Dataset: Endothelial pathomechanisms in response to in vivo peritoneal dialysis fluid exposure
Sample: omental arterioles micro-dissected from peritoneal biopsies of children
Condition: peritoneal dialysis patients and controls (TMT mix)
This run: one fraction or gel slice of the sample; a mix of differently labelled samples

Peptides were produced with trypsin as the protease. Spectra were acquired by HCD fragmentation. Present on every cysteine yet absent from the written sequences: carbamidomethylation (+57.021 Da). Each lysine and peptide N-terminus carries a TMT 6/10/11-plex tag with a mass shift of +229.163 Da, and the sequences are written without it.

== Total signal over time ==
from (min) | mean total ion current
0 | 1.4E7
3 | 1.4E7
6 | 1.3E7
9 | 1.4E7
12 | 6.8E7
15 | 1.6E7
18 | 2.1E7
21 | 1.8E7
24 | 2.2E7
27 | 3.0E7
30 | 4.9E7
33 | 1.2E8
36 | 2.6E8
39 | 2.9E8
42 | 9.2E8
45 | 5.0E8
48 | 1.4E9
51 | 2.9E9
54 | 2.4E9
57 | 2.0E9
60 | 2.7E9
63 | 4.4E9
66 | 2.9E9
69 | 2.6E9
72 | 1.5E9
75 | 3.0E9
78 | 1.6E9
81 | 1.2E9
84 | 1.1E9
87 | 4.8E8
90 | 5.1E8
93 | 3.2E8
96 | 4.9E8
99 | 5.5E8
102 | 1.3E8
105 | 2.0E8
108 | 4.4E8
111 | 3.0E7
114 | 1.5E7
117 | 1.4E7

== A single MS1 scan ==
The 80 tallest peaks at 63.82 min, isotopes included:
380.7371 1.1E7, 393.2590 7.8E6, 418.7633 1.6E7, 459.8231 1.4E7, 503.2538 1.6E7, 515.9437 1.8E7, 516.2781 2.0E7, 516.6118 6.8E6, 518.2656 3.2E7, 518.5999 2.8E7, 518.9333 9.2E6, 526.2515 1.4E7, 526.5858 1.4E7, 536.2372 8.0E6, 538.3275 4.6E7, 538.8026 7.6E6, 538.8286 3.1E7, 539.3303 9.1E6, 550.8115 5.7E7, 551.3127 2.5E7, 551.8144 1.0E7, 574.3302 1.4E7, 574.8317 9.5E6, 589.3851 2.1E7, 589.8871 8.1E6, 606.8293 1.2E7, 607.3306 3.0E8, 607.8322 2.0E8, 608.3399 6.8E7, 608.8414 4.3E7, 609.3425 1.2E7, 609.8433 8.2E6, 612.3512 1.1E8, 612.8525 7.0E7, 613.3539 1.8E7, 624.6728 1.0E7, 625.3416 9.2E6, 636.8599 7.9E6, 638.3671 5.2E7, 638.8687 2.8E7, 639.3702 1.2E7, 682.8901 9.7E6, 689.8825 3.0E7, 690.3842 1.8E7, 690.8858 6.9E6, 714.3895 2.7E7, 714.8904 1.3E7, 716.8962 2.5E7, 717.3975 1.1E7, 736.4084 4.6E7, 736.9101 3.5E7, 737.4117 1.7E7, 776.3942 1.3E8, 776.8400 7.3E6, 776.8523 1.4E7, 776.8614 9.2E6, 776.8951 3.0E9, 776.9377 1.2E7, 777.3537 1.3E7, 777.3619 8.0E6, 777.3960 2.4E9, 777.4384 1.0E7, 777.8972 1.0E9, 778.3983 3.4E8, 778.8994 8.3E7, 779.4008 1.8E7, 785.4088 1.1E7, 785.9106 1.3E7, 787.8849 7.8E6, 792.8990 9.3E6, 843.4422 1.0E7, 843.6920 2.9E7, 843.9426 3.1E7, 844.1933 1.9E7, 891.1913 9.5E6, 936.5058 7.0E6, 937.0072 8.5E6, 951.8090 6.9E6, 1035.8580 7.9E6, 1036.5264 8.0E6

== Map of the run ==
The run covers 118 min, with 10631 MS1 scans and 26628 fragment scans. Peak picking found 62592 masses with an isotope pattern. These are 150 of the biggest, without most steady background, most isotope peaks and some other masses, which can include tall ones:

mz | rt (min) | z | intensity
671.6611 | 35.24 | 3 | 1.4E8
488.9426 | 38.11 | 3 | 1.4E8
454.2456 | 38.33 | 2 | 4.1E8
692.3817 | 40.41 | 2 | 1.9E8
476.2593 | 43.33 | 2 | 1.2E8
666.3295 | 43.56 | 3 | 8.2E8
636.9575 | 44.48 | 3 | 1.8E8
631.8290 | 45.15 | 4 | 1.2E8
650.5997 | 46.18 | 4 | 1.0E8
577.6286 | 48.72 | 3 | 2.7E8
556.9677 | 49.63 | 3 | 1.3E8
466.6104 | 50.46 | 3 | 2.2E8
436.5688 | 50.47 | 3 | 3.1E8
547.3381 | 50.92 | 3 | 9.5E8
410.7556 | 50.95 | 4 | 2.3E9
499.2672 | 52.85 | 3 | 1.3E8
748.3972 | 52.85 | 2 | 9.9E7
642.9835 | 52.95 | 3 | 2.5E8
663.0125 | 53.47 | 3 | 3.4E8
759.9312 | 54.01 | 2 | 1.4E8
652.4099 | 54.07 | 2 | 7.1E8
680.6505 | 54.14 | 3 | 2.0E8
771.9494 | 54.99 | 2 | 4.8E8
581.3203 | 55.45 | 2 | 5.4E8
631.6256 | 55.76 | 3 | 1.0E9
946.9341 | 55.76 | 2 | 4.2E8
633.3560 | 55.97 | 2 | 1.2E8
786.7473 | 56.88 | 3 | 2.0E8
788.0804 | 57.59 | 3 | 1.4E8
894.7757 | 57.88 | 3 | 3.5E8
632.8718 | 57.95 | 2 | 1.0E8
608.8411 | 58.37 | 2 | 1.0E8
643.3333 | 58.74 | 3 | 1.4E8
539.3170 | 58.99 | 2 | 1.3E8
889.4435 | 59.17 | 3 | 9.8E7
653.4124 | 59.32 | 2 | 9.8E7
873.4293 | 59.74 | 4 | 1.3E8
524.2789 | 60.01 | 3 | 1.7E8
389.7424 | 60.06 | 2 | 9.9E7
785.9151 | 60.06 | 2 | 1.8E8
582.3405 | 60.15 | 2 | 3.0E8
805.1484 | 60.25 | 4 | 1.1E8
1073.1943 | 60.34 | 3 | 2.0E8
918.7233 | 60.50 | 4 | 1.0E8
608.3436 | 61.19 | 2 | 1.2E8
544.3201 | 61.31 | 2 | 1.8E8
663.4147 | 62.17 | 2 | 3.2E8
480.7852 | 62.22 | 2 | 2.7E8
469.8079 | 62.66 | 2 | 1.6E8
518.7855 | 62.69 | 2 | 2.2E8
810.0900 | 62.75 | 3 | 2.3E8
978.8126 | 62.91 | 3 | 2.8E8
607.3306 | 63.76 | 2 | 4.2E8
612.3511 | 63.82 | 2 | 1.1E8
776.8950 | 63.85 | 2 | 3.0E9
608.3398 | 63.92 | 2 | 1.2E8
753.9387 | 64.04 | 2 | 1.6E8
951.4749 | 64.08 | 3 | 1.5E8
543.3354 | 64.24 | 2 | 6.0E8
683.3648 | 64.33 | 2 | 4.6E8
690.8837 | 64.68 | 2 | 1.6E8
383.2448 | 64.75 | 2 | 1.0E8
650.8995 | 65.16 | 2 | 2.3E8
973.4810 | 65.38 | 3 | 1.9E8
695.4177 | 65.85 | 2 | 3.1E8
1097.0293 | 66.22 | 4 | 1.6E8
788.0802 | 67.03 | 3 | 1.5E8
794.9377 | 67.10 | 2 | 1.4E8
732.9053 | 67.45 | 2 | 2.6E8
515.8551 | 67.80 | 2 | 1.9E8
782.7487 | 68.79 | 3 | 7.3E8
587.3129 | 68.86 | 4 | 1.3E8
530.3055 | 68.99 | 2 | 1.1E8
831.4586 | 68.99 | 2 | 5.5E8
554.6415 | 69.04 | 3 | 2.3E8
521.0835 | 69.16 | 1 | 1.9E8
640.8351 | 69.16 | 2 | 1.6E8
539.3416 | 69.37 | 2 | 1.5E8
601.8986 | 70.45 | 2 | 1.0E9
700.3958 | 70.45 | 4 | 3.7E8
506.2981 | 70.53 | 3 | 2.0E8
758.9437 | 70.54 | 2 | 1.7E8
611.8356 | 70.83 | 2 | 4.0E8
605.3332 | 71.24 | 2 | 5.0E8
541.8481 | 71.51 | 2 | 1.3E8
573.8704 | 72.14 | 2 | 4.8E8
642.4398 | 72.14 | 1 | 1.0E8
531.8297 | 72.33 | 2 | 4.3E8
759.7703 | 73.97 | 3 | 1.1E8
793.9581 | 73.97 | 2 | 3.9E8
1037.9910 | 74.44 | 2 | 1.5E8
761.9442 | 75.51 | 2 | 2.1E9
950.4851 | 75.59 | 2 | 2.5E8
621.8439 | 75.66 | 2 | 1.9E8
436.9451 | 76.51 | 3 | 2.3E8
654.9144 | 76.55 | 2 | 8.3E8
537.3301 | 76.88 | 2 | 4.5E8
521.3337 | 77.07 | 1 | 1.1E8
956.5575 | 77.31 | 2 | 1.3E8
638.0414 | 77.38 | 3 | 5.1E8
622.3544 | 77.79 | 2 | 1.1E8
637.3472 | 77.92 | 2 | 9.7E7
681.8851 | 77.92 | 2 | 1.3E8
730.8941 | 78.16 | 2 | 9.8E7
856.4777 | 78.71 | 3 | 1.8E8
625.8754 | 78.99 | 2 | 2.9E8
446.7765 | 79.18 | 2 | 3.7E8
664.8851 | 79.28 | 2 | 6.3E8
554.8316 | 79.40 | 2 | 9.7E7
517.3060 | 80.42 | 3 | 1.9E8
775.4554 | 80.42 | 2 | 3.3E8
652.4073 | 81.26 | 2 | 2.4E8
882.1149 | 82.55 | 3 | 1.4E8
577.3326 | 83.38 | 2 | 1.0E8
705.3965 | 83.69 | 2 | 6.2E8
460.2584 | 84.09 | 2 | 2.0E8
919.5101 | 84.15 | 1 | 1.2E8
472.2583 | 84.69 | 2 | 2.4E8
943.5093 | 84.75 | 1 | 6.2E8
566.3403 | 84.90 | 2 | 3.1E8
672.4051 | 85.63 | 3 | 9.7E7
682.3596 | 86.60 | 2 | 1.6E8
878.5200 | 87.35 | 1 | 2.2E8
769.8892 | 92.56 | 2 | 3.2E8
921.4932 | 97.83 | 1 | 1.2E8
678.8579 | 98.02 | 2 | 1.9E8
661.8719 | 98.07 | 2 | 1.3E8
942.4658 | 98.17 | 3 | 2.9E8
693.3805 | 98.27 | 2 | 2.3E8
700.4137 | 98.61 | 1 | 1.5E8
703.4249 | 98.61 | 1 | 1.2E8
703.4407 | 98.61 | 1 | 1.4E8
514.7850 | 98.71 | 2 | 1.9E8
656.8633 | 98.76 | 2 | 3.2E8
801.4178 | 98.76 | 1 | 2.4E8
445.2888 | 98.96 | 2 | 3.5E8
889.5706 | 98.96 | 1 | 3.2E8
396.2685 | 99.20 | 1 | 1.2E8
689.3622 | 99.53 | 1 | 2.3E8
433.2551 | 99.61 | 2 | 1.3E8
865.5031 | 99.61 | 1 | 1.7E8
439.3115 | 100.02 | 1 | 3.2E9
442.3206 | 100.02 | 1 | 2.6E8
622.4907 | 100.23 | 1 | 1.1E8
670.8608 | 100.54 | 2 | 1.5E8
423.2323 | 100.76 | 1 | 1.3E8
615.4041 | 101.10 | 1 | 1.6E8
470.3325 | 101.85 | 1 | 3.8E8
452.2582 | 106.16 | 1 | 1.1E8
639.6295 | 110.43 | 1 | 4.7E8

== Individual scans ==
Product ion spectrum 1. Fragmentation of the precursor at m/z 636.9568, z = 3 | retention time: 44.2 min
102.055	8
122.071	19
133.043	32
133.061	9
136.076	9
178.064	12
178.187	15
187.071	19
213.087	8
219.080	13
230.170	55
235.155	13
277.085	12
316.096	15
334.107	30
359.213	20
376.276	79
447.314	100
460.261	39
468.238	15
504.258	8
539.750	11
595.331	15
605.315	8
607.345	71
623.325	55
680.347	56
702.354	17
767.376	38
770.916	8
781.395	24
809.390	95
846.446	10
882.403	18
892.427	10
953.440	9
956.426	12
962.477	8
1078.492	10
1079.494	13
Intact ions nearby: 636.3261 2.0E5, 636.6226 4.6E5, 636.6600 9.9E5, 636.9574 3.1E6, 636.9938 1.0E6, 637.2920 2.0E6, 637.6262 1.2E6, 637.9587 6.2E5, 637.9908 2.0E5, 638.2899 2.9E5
Ions assigned: [(376.276, "y(1) +K"), (447.314, "y(2) +A"), (607.345, "y(3) +C"), (767.376, "y(4) +C"), (882.403, "y(5) +D"), (953.440, "y(6) +A"), (359.213, "b(1) +E"), (460.261, "b(2) +T"), (623.325, "b(3) +Y"), (680.347, "b(4) +G"), (809.390, "b(5) +E"), (956.426, "b(6) +M(ox)"), (605.315, "b(3)-18"), (892.427, "b(6)-64"), (1078.492, "b(8)-64"), (595.331, "a(3)"), (781.395, "a(5)"), (187.071, "int(GE)"), (219.080, "int(M(ox)A)"), (277.085, "int(EM(ox))"), (316.096, "int(GEM(ox)-18)"), (334.107, "int(GEM(ox))"), (102.055, "Imm-E"), (133.043, "Imm-C(cam)"), (136.076, "Imm-Y"), (230.170, "cleaved tag")]
Candidate peptides:
  ETYGEM(ox)ADCCAK (confidence 99%)

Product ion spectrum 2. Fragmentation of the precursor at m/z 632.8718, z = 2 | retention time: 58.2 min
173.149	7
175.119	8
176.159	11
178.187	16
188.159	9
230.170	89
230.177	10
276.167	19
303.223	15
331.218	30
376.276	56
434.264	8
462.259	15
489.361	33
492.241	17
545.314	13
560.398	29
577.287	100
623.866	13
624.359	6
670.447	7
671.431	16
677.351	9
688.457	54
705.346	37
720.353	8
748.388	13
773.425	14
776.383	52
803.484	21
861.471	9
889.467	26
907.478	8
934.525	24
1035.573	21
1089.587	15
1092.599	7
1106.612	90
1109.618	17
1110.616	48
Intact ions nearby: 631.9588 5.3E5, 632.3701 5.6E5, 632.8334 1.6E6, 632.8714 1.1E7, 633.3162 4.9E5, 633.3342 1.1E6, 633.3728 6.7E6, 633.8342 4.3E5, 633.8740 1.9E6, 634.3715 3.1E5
Ions assigned: [(376.276, "y(1) +K"), (489.361, "y(2) +L"), (560.398, "y(3) +A"), (688.457, "y(4) +Q"), (803.484, "y(5) +D"), (934.525, "y(6) +M"), (331.218, "b(1) +T"), (462.259, "b(2) +M"), (577.287, "b(3) +D"), (705.346, "b(4) +Q"), (776.383, "b(5) +A"), (889.467, "b(6) +L"), (670.447, "y(4)-18"), (671.431, "y(4)-17"), (303.223, "a(1)"), (434.264, "a(2)"), (677.351, "a(4)"), (748.388, "a(5)"), (861.471, "a(6)"), (623.866, "prec-18^2"), (624.359, "prec-17^2"), (230.170, "cleaved tag")]
Candidate peptides:
  TMDQALK (confidence 99%)

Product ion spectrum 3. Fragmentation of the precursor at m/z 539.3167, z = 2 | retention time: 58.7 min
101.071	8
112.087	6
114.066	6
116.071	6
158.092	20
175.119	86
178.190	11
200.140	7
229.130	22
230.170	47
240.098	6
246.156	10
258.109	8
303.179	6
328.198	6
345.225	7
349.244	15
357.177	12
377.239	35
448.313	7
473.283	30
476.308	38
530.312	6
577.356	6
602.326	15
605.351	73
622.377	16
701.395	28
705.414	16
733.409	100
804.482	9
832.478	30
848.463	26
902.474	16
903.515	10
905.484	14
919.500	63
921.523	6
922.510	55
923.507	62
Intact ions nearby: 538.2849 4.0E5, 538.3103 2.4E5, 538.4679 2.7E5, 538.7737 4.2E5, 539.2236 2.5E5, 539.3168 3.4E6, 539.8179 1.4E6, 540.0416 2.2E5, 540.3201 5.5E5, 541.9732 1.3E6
Ions assigned: [(175.119, "y(1) +R"), (246.156, "y(2) +A"), (345.225, "y(3) +V"), (473.283, "y(4) +Q"), (602.326, "y(5) +E"), (701.395, "y(6) +V"), (377.239, "b(1) +F"), (476.308, "b(2) +V"), (605.351, "b(3) +E"), (733.409, "b(4) +Q"), (832.478, "b(5) +V"), (903.515, "b(6) +A"), (158.092, "y(1)-17"), (229.130, "y(2)-17"), (328.198, "y(3)-17"), (349.244, "a(1)"), (448.313, "a(2)"), (577.356, "a(3)"), (705.414, "a(4)"), (804.482, "a(5)"), (530.312, "prec-18^2"), (240.098, "int(EQ-18)"), (258.109, "int(EQ)"), (357.177, "int(VEQ)"), (101.071, "Imm-Q"), (112.087, "Imm-R-17"), (230.170, "cleaved tag")]
Candidate peptides:
  FVEQVAR (confidence 99%)

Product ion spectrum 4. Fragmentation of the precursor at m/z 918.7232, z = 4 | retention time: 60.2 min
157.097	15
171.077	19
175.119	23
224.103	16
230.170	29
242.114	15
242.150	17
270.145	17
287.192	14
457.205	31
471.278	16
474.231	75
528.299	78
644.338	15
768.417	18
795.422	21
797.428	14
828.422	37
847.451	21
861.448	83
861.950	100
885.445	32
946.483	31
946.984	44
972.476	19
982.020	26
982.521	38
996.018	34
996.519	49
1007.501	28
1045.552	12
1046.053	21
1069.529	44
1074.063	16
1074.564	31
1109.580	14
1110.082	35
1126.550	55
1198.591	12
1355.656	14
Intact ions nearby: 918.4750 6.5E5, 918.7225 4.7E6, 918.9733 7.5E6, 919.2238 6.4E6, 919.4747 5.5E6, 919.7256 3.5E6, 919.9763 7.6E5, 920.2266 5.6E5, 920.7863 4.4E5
Ions assigned: [(175.119, "y(1) +R"), (474.231, "y(4) +P(ox)GE"), (644.338, "y(6) +GL"), (828.422, "y(8) +PS"), (885.445, "y(9) +G"), (972.476, "y(10) +S"), (1069.529, "y(11) +P"), (1126.550, "y(12) +G"), (1355.656, "y(15) +GTA"), (287.192, "b(1) +G"), (471.278, "b(3) +PS"), (528.299, "b(4) +G"), (795.422, "b(7) +PP(ox)G"), (1007.501, "b(9) +PD"), (768.417, "b(12)^2 +GNK"), (861.448, "b(14)^2 +GE"), (946.483, "b(16)^2 +P(ox)G"), (996.018, "b(17)^2 +V"), (1045.552, "b(18)^2 +V"), (1074.063, "b(19)^2 +G"), (1109.580, "b(20)^2 +A"), (457.205, "y(4)-17"), (157.097, "int(GV)"), (171.077, "int(P(ox)G)"), (224.103, "int(PSG-18)"), (242.114, "int(PSG)"), (270.145, "int(P(ox)GV)"), (230.170, "cleaved tag"), (861.950, "b(14)^2 isotope"), (946.984, "b(16)^2 isotope"), (996.519, "b(17)^2 isotope"), (1046.053, "b(18)^2 isotope"), (1074.564, "b(19)^2 isotope"), (1110.082, "b(20)^2 isotope")]
Candidate peptides:
  GPSGPP(ox)GPDGNKGEP(ox)GVVGAVGTAGPSGPSGLP(ox)GER (confidence 70%)
  something unlisted (confidence 30%)

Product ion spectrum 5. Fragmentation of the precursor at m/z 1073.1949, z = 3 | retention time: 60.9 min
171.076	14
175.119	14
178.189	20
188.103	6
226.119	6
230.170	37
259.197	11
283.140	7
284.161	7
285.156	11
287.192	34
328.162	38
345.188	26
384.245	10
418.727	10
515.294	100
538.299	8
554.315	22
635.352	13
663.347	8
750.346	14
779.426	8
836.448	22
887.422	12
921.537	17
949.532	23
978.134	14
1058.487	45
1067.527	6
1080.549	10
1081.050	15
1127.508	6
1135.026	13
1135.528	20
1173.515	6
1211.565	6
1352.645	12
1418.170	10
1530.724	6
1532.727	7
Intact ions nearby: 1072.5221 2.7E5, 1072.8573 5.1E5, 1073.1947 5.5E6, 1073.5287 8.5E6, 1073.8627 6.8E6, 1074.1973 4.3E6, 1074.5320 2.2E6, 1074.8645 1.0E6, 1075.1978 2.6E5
Ions assigned: [(175.119, "y(1) +R"), (345.188, "y(3) +P(ox)G"), (515.294, "y(5) +GL"), (887.422, "y(9)"), (1058.487, "y(11) +GN"), (1173.515, "y(12) +D"), (750.346, "y(15)^2 +P(ox)GR"), (1135.026, "y(24)^2"), (287.192, "b(1) +G"), (384.245, "b(2) +P"), (554.315, "b(4) +P(ox)G"), (779.426, "b(6) +PQ"), (836.448, "b(7) +G"), (949.532, "b(8) +L"), (1080.549, "b(21)^2"), (328.162, "y(3)-17"), (1211.565, "y(26)-17^2"), (1352.645, "y(29)-17^2"), (259.197, "a(1)"), (921.537, "a(8)"), (1067.527, "prec-17^3"), (171.076, "int(P(ox)G)"), (226.119, "int(PQ)"), (283.140, "int(GPQ)"), (284.161, "int(GLP(ox))"), (230.170, "cleaved tag"), (1081.050, "b(21)^2 isotope"), (1135.528, "y(24)^2 isotope")]
Candidate peptides:
  GPP(ox)GPQGLP(ox)GLAGTAGEP(ox)GRDGNP(ox)GSDGLP(ox)GR (confidence 40%)
  something unlisted (confidence 60%)

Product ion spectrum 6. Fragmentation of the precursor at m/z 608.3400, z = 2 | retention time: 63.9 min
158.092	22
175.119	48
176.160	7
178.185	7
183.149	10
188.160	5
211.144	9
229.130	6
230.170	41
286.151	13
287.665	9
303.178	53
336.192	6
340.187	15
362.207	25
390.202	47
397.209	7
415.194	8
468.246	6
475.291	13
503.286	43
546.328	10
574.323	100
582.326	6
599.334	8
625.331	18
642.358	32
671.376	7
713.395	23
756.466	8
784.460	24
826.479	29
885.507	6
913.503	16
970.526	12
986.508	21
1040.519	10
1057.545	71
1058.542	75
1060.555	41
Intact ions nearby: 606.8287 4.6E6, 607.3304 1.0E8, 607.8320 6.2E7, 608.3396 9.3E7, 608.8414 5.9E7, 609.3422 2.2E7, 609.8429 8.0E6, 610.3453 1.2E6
Ions assigned: [(175.119, "y(1) +R"), (303.178, "y(3) +GA"), (642.358, "y(6) +PLE"), (713.395, "y(7) +A"), (826.479, "y(8) +L"), (390.202, "b(1) +C"), (503.286, "b(2) +L"), (574.323, "b(3) +A"), (671.376, "b(4) +P"), (784.460, "b(5) +L"), (913.503, "b(6) +E"), (970.526, "b(7) +G"), (158.092, "y(1)-17"), (229.130, "y(2)-17"), (286.151, "y(3)-17"), (415.194, "y(4)-17"), (625.331, "y(6)-17"), (362.207, "a(1)"), (475.291, "a(2)"), (546.328, "a(3)"), (756.466, "a(5)"), (885.507, "a(6)"), (599.334, "prec-18^2"), (183.149, "int(PL-28)"), (211.144, "int(PL)"), (340.187, "int(PLE)"), (397.209, "int(PLEG)"), (468.246, "int(PLEGA)"), (230.170, "cleaved tag")]
Candidate peptides:
  CLAPLEGAR (confidence 99%)

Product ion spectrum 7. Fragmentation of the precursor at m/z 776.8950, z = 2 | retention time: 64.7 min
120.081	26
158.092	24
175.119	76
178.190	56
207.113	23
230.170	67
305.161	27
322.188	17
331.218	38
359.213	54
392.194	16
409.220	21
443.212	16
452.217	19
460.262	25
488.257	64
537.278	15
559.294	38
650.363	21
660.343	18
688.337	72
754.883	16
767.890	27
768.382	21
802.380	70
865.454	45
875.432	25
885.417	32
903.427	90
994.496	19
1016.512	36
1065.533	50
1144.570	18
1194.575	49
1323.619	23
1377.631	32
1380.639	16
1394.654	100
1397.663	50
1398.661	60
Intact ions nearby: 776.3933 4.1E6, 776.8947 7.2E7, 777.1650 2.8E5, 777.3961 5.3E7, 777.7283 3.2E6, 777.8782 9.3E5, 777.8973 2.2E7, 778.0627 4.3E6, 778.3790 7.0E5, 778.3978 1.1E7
Ions assigned: [(175.119, "y(1) +R"), (322.188, "y(2) +F"), (409.220, "y(3) +S"), (537.278, "y(4) +Q"), (650.363, "y(5) +L"), (865.454, "y(7) +NT"), (994.496, "y(8) +E"), (1065.533, "y(9) +A"), (1194.575, "y(10) +E"), (359.213, "b(1) +E"), (488.257, "b(2) +E"), (559.294, "b(3) +A"), (688.337, "b(4) +E"), (802.380, "b(5) +N"), (903.427, "b(6) +T"), (1016.512, "b(7) +L"), (1144.570, "b(8) +Q"), (158.092, "y(1)-17"), (305.161, "y(2)-17"), (392.194, "y(3)-17"), (885.417, "b(6)-18"), (331.218, "a(1)"), (460.262, "a(2)"), (660.343, "a(4)"), (875.432, "a(6)"), (767.890, "prec-18^2"), (768.382, "prec-17^2"), (120.081, "Imm-F"), (230.170, "cleaved tag")]
Candidate peptides:
  EEAENTLQSFR (confidence 99%)

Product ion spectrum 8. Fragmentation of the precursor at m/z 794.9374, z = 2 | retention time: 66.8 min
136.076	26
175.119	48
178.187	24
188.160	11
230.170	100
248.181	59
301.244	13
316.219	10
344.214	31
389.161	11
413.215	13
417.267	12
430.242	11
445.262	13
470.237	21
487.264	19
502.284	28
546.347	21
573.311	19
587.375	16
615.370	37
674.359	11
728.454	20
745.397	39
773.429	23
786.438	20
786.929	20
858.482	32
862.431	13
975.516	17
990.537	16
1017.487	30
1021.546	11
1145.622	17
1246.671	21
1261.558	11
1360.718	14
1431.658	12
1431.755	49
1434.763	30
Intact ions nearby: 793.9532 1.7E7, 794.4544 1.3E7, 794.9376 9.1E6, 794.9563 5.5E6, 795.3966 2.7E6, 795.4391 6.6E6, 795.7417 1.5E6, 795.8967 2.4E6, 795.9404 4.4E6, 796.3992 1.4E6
Ions assigned: [(175.119, "y(1) +R"), (430.242, "y(4) +PAS"), (487.264, "y(5) +G"), (344.214, "b(1) +N"), (445.262, "b(2) +T"), (502.284, "b(3) +G"), (615.370, "b(4) +I"), (728.454, "b(5) +I"), (413.215, "y(4)-17"), (470.237, "y(5)-17"), (316.219, "a(1)"), (417.267, "a(2)"), (587.375, "a(4)"), (230.170, "cleaved tag")]
Candidate peptides:
  NTGIICTIGPASR (confidence 99%)

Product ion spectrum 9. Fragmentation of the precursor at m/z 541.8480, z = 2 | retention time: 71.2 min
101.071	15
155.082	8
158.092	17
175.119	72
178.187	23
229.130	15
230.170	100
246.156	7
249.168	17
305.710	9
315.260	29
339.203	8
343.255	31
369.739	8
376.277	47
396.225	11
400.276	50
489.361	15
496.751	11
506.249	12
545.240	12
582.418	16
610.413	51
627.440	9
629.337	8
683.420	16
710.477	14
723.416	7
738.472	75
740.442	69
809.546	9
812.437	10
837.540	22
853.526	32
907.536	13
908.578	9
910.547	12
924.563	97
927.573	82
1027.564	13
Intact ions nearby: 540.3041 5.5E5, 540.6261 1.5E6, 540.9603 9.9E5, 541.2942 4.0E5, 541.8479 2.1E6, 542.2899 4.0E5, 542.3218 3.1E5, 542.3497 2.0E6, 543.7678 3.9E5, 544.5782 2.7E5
Ions assigned: [(175.119, "y(1) +R"), (246.156, "y(2) +A"), (683.420, "y(6)"), (740.442, "y(7) +G"), (343.255, "b(1) +L"), (400.276, "b(2) +G"), (610.413, "b(4) +PL"), (738.472, "b(5) +Q"), (837.540, "b(6) +V"), (908.578, "b(7) +A"), (158.092, "y(1)-17"), (229.130, "y(2)-17"), (723.416, "y(7)-17"), (315.260, "a(1)"), (582.418, "a(4)"), (710.477, "a(5)"), (809.546, "a(6)"), (155.082, "int(GP)"), (339.203, "int(PLQ)"), (396.225, "int(GPLQ)"), (101.071, "Imm-Q"), (230.170, "cleaved tag")]
Candidate peptides:
  LGPLQVAR (confidence 99%)

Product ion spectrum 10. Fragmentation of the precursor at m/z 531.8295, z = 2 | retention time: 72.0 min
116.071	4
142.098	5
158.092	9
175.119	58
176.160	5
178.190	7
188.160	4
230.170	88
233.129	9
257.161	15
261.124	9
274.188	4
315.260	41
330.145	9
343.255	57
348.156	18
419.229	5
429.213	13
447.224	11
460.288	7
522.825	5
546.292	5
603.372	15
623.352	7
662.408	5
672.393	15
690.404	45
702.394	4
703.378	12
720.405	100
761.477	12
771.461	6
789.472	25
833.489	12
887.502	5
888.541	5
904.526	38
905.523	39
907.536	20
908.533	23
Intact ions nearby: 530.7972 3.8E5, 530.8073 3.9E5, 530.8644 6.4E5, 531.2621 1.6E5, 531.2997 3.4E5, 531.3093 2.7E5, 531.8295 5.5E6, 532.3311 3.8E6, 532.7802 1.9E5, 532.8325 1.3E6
Ions assigned: [(175.119, "y(1) +R"), (274.188, "y(2) +V"), (460.288, "y(4) +SV"), (623.352, "y(5) +Y"), (720.405, "y(6) +P"), (343.255, "b(1) +L"), (603.372, "b(3) +PY"), (690.404, "b(4) +S"), (789.472, "b(5) +V"), (888.541, "b(6) +V"), (158.092, "y(1)-17"), (257.161, "y(2)-17"), (702.394, "y(6)-18"), (703.378, "y(6)-17"), (672.393, "b(4)-18"), (771.461, "b(5)-18"), (315.260, "a(1)"), (662.408, "a(4)"), (761.477, "a(5)"), (522.825, "prec-18^2"), (233.129, "int(PY-28)"), (261.124, "int(PY)"), (330.145, "int(PYS-18)"), (348.156, "int(PYS)"), (447.224, "int(PYSV)"), (546.292, "int(PYSVV)"), (230.170, "cleaved tag")]
Candidate peptides:
  LPYSVVR (confidence 75%)
  IPYSVVR (confidence 20%)

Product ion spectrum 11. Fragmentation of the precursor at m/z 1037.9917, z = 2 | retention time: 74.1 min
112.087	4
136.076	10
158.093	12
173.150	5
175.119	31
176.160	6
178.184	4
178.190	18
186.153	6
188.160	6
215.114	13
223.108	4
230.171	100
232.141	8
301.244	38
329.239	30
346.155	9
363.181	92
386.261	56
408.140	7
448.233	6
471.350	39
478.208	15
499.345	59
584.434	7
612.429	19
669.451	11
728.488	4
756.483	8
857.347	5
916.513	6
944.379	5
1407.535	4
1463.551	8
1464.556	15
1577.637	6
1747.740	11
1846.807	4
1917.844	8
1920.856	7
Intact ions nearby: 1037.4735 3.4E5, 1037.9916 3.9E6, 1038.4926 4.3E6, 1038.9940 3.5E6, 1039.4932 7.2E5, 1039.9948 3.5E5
Ions assigned: [(175.119, "y(1) +R"), (232.141, "y(2) +G"), (363.181, "y(3) +M"), (478.208, "y(4) +D"), (857.347, "y(7) +SYE"), (944.379, "y(8) +S"), (1463.551, "y(13)"), (329.239, "b(1) +V"), (386.261, "b(2) +G"), (499.345, "b(3) +L"), (612.429, "b(4) +I"), (669.451, "b(5) +G"), (756.483, "b(6) +S"), (916.513, "b(7) +C"), (158.093, "y(1)-17"), (215.114, "y(2)-17"), (346.155, "y(3)-17"), (301.244, "a(1)"), (471.350, "a(3)"), (584.434, "a(4)"), (728.488, "a(6)"), (408.140, "int(YED)"), (112.087, "Imm-R-17"), (136.076, "Imm-Y"), (230.171, "cleaved tag")]
Candidate peptides:
  VGLIGSCTNSSYEDMGR (confidence 99%)

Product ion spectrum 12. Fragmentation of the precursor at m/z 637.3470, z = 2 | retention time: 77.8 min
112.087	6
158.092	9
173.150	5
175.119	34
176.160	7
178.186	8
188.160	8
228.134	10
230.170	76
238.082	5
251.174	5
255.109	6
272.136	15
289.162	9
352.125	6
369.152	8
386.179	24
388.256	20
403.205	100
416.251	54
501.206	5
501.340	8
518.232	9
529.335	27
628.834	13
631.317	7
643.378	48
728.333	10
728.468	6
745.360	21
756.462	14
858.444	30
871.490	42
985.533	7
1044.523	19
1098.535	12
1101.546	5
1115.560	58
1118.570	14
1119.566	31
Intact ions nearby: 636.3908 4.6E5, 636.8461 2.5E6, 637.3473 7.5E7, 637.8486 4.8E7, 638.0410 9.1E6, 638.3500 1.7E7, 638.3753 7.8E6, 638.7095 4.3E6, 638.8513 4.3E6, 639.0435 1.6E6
Ions assigned: [(175.119, "y(1) +R"), (289.162, "y(2) +N"), (403.205, "y(3) +N"), (518.232, "y(4) +D"), (631.317, "y(5) +L"), (745.360, "y(6) +N"), (858.444, "y(7) +I"), (416.251, "b(1) +W"), (529.335, "b(2) +I"), (643.378, "b(3) +N"), (756.462, "b(4) +L"), (871.490, "b(5) +D"), (985.533, "b(6) +N"), (158.092, "y(1)-17"), (272.136, "y(2)-17"), (386.179, "y(3)-17"), (501.206, "y(4)-17"), (728.333, "y(6)-17"), (388.256, "a(1)"), (501.340, "a(2)"), (728.468, "a(4)"), (628.834, "prec-17^2"), (228.134, "int(IN)"), (112.087, "Imm-R-17"), (230.170, "cleaved tag")]
Candidate peptides:
  WINLDNNR (confidence 99%)

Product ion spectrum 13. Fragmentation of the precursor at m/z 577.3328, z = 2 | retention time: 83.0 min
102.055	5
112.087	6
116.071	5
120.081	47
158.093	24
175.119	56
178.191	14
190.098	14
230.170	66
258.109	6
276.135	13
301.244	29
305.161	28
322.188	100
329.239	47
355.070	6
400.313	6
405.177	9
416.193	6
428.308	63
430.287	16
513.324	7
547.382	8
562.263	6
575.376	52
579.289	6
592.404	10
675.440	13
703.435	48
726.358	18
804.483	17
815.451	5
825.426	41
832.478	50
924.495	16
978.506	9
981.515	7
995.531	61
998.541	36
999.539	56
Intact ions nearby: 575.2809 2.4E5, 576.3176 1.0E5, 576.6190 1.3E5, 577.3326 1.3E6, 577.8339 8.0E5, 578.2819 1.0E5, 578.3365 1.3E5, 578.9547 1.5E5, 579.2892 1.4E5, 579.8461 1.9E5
Ions assigned: [(175.119, "y(1) +R"), (322.188, "y(2) +F"), (579.289, "y(4) +QE"), (726.358, "y(5) +F"), (825.426, "y(6) +V"), (329.239, "b(1) +V"), (428.308, "b(2) +V"), (575.376, "b(3) +F"), (703.435, "b(4) +Q"), (832.478, "b(5) +E"), (158.093, "y(1)-17"), (305.161, "y(2)-17"), (562.263, "y(4)-17"), (815.451, "b(5)-17"), (301.244, "a(1)"), (400.313, "a(2)"), (547.382, "a(3)"), (675.440, "a(4)"), (804.483, "a(5)"), (258.109, "int(QE)"), (276.135, "int(FQ)"), (405.177, "int(FQE)"), (102.055, "Imm-E"), (112.087, "Imm-R-17"), (120.081, "Imm-F"), (230.170, "cleaved tag")]
Candidate peptides:
  VVFQEFR (confidence 99%)

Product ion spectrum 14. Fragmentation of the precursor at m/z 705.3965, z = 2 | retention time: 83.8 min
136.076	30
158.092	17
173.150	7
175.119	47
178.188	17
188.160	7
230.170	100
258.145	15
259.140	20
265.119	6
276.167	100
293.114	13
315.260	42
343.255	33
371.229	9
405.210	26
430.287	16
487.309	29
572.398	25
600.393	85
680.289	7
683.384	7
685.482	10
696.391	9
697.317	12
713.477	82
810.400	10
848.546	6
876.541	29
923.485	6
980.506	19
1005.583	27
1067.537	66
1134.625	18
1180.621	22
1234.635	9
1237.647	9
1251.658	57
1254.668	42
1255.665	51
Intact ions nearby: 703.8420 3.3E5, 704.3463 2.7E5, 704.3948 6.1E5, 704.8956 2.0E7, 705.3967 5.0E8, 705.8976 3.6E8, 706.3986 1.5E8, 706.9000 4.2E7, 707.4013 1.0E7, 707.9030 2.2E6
Ions assigned: [(175.119, "y(1) +R"), (276.167, "y(2) +T"), (405.210, "y(3) +E"), (697.317, "y(5) +YE"), (810.400, "y(6) +I"), (923.485, "y(7) +L"), (980.506, "y(8) +G"), (1067.537, "y(9) +S"), (343.255, "b(1) +I"), (430.287, "b(2) +S"), (487.309, "b(3) +G"), (600.393, "b(4) +L"), (713.477, "b(5) +I"), (876.541, "b(6) +Y"), (1005.583, "b(7) +E"), (1134.625, "b(8) +E"), (158.092, "y(1)-17"), (259.140, "y(2)-17"), (680.289, "y(5)-17"), (315.260, "a(1)"), (572.398, "a(4)"), (685.482, "a(5)"), (848.546, "a(6)"), (696.391, "prec-18^2"), (258.145, "int(SGL)"), (265.119, "int(YE-28)"), (293.114, "int(YE)"), (371.229, "int(SGLI)"), (136.076, "Imm-Y"), (230.170, "cleaved tag")]
Candidate peptides:
  ISGLIYEETR (confidence 99%)

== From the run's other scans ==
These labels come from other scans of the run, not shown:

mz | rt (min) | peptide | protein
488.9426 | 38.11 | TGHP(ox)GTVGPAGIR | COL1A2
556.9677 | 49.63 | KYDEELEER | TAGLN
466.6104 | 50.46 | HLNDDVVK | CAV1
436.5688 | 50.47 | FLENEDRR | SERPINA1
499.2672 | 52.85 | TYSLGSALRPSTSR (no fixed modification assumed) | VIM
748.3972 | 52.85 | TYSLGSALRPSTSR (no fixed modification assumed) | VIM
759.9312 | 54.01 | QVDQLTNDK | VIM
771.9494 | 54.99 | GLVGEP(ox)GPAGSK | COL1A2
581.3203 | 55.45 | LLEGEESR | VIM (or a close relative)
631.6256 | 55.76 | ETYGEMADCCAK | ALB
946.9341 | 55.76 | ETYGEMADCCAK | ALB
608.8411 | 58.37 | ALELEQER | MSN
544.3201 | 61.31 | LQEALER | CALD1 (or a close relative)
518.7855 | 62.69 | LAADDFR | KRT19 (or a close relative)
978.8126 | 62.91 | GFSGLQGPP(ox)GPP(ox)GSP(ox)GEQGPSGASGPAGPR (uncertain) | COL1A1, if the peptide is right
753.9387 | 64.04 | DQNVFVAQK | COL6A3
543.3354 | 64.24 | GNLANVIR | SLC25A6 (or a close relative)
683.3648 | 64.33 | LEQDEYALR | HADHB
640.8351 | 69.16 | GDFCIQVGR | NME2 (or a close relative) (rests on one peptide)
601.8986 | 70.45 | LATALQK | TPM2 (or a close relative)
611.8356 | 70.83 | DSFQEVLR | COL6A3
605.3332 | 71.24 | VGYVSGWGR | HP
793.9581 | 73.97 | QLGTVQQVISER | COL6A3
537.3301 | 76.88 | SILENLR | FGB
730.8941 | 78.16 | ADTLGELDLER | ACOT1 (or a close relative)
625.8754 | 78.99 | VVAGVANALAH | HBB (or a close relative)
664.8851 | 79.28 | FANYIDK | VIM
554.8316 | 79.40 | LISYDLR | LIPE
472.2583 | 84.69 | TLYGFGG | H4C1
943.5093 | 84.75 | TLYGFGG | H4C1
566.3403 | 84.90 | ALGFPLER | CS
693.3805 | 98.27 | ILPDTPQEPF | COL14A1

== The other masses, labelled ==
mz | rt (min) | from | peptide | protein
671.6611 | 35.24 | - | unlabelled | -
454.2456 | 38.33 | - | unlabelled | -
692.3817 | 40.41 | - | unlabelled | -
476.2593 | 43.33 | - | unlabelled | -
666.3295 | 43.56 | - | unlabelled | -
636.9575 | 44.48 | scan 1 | ETYGEM(ox)ADCCAK | ALB
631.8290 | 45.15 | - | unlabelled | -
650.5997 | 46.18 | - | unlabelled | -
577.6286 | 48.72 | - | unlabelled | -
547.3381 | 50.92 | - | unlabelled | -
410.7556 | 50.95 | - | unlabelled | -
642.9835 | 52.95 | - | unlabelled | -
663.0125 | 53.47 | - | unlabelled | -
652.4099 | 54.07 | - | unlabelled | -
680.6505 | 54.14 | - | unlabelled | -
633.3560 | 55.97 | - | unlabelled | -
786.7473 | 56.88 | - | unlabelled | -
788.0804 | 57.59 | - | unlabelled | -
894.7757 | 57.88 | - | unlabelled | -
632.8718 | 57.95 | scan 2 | TMDQALK | TPM2 (or a close relative)
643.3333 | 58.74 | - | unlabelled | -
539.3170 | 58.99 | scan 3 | FVEQVAR | COL6A2
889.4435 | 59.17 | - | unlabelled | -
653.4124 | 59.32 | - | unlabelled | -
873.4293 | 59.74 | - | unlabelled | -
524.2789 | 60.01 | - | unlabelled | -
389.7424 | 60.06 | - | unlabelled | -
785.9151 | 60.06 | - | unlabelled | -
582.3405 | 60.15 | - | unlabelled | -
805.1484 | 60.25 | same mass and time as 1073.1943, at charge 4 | GPP(ox)GPQGLP(ox)GLAGTAGEP(ox)GRDGNP(ox)GSDGLP(ox)GR (only a guess) | COL3A1, if the peptide is right
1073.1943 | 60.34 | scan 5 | GPP(ox)GPQGLP(ox)GLAGTAGEP(ox)GRDGNP(ox)GSDGLP(ox)GR (only a guess) | COL3A1, if the peptide is right
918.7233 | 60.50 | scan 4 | GPSGPP(ox)GPDGNKGEP(ox)GVVGAVGTAGPSGPSGLP(ox)GER (uncertain) | COL1A2, if the peptide is right
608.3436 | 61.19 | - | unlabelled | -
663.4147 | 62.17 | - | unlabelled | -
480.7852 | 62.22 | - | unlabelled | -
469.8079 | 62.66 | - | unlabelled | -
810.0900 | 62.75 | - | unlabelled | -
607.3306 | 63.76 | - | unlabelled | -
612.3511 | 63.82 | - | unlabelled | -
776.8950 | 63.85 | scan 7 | EEAENTLQSFR | VIM
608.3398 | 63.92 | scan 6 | CLAPLEGAR | A1BG
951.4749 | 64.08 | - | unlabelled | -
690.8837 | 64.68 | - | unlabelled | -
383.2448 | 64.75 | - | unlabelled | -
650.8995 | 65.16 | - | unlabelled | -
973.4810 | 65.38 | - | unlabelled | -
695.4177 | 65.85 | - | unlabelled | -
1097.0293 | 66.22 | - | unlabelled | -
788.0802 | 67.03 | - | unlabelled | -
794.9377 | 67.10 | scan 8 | NTGIICTIGPASR | PKM
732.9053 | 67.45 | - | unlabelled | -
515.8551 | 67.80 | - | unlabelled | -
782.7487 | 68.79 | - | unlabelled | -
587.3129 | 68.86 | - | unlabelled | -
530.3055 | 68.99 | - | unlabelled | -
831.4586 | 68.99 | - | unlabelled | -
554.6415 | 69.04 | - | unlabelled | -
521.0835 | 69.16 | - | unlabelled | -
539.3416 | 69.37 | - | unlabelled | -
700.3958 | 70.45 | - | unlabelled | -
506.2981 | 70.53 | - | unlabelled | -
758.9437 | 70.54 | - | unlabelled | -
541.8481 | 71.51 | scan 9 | LGPLQVAR | ETFB
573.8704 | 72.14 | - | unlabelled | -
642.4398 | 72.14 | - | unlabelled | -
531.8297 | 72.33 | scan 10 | LPYSVVR (I or L uncertain) | C3 (or a close relative)
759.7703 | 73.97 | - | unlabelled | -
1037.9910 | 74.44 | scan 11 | VGLIGSCTNSSYEDMGR | ACO2
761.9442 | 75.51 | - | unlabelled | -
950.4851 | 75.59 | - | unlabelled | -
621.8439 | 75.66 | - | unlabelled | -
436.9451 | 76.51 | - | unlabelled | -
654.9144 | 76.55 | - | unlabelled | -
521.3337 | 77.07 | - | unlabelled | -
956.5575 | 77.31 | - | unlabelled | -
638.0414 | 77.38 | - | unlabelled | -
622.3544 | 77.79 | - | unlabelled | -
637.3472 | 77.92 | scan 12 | WINLDNNR | PRELP
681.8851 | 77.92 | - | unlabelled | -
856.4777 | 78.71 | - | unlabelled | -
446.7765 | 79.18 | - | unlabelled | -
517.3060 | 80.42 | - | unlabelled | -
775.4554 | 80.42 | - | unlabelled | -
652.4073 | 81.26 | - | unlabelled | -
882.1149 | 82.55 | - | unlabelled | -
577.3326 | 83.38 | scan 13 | VVFQEFR | MYH9
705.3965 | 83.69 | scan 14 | ISGLIYEETR | H4C1
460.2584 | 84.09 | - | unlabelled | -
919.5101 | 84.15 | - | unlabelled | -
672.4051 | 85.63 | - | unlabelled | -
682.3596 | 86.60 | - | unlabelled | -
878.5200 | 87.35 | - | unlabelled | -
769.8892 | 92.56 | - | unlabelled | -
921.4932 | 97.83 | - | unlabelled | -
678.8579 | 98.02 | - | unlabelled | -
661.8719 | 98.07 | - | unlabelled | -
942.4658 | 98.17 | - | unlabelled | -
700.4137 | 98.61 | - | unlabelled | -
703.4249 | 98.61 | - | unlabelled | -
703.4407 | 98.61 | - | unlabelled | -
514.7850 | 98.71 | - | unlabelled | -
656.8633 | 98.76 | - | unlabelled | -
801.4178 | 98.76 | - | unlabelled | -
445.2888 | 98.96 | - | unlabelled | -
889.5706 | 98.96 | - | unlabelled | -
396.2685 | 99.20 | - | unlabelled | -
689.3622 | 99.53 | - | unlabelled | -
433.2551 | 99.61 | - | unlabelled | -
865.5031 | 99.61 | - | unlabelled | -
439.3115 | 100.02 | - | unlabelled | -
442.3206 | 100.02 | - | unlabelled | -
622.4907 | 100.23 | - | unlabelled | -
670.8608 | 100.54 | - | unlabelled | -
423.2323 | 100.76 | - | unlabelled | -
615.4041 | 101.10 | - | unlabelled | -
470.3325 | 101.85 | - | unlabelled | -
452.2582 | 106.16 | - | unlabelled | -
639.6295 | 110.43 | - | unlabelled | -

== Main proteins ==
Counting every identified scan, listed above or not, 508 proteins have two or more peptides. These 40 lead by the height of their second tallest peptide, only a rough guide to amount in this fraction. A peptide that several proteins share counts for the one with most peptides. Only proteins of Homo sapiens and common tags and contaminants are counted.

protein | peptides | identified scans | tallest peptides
Vimentin (VIM, P08670) | 21 | 61 | 3.0E9 6.3E8 5.4E8
Collagen alpha-3(VI) chain (COL6A3, P12111) | 20 | 27 | 4.0E8 3.9E8 1.6E8
Histone H4 (H4C1, P62805) | 4 | 11 | 6.2E8 2.4E8 7.2E7
Collagen alpha-1(III) chain (COL3A1, P02461) | 10 | 27 | 2.5E8 2.0E8 5.3E7
Albumin (ALB, P02768) | 29 | 82 | 1.0E9 1.6E8 7.4E7
Collagen alpha-2(I) chain (COL1A2, P08123) | 14 | 33 | 4.8E8 1.4E8 1.0E8
Isoform 2 of Tropomyosin beta chain (TPM2, P07951-2) (or a close relative) | 5 | 20 | 1.0E9 1.0E8 7.2E7
Hormone-sensitive lipase (LIPE, Q05469) | 6 | 10 | 9.7E7 8.0E7 8.3E6
Complement C3 (C3, P01024) | 20 | 34 | 4.3E8 7.9E7 4.2E7
Fibrinogen beta chain (FGB, P02675) | 6 | 12 | 4.5E8 7.4E7 6.8E7
Histone H2B type 1-D (H2BC5, P58876) (or a close relative) | 2 | 10 | 3.9E8 7.3E7
Annexin A5 (ANXA5, P08758) | 5 | 7 | 2.2E8 6.8E7 3.9E6
Immunoglobulin heavy constant gamma 3 (IGHG3, P01860) | 5 | 8 | 7.9E7 6.6E7 4.9E6
Fatty acid synthase (FASN, P49327) | 13 | 21 | 2.0E8 6.2E7 1.1E7
Keratin, type I cytoskeletal 19 (KRT19, P08727) | 4 | 5 | 2.2E8 5.9E7 9.4E5
Collagen alpha-1(XIV) chain (COL14A1, Q05707) | 9 | 15 | 2.3E8 5.7E7 7.9E6
Electron transfer flavoprotein subunit beta (ETFB, P38117) | 4 | 5 | 1.3E8 4.7E7 4.2E6
Collagen alpha-1(I) chain (COL1A1, P02452) | 16 | 36 | 2.8E8 4.1E7 3.5E7
Collagen alpha-2(VI) chain (COL6A2, P12110) | 6 | 9 | 1.3E8 4.1E7 2.4E7
Moesin (MSN, P26038) | 6 | 9 | 1.0E8 4.0E7 4.1E6
Plectin (PLEC, Q15149) | 24 | 30 | 8.9E7 3.9E7 1.8E7
Fibronectin (FN1, P02751) | 5 | 6 | 8.8E7 3.8E7 1.3E7
Apolipoprotein A-I (APOA1, P02647) | 7 | 9 | 7.9E7 3.7E7 1.4E7
Serotransferrin (TF, P02787) | 11 | 21 | 4.0E7 3.1E7 1.2E7
Histone H3.3 (H3-3A, P84243) (or a close relative) | 3 | 4 | 9.4E8 3.0E7 3.7E5
Peroxiredoxin-6 (PRDX6, P30041) | 3 | 4 | 5.0E7 2.9E7 1.4E6
Aconitate hydratase, mitochondrial (ACO2, Q99798) | 5 | 18 | 1.5E8 2.8E7 1.7E7
Keratin, type II cytoskeletal 1 (KRT1, P04264), a common contaminant | 5 | 8 | 3.7E7 2.7E7 5.8E6
Flavin reductase (NADPH) (BLVRB, P30043) | 3 | 6 | 2.6E7 2.5E7 2.4E6
Prolargin (PRELP, P51888) | 3 | 11 | 9.7E7 2.4E7 3.8E6
Spectrin beta chain, erythrocytic (SPTB, P11277) | 6 | 8 | 3.8E7 2.2E7 7.1E6
Caldesmon (CALD1, Q05682) | 9 | 14 | 1.8E8 2.1E7 1.5E7
Aldo-keto reductase family 1 member A1 (AKR1A1, P14550) | 3 | 4 | 3.0E7 2.1E7 4.4E6
Pyruvate dehydrogenase E1 component subunit alpha, somatic form, mitochondrial (PDHA1, P08559) | 2 | 4 | 7.6E7 2.0E7
Actin, aortic smooth muscle (ACTA2, P62736) | 6 | 9 | 4.2E7 1.9E7 1.2E7
Sorbin and SH3 domain-containing protein 1 (SORBS1, Q9BX66) | 5 | 8 | 2.1E7 1.9E7 2.4E6
Collagen alpha-2(IV) chain (COL4A2, P08572) | 7 | 11 | 5.9E7 1.8E7 6.3E6
Heterogeneous nuclear ribonucleoproteins A2/B1 (HNRNPA2B1, P22626) | 2 | 2 | 2.1E7 1.8E7
Haptoglobin (HP, P00738) | 3 | 15 | 5.0E8 1.7E7 4.2E6
Tubulin beta-4B chain (TUBB4B, P68371) (or a close relative) | 9 | 14 | 6.1E7 1.7E7 9.9E6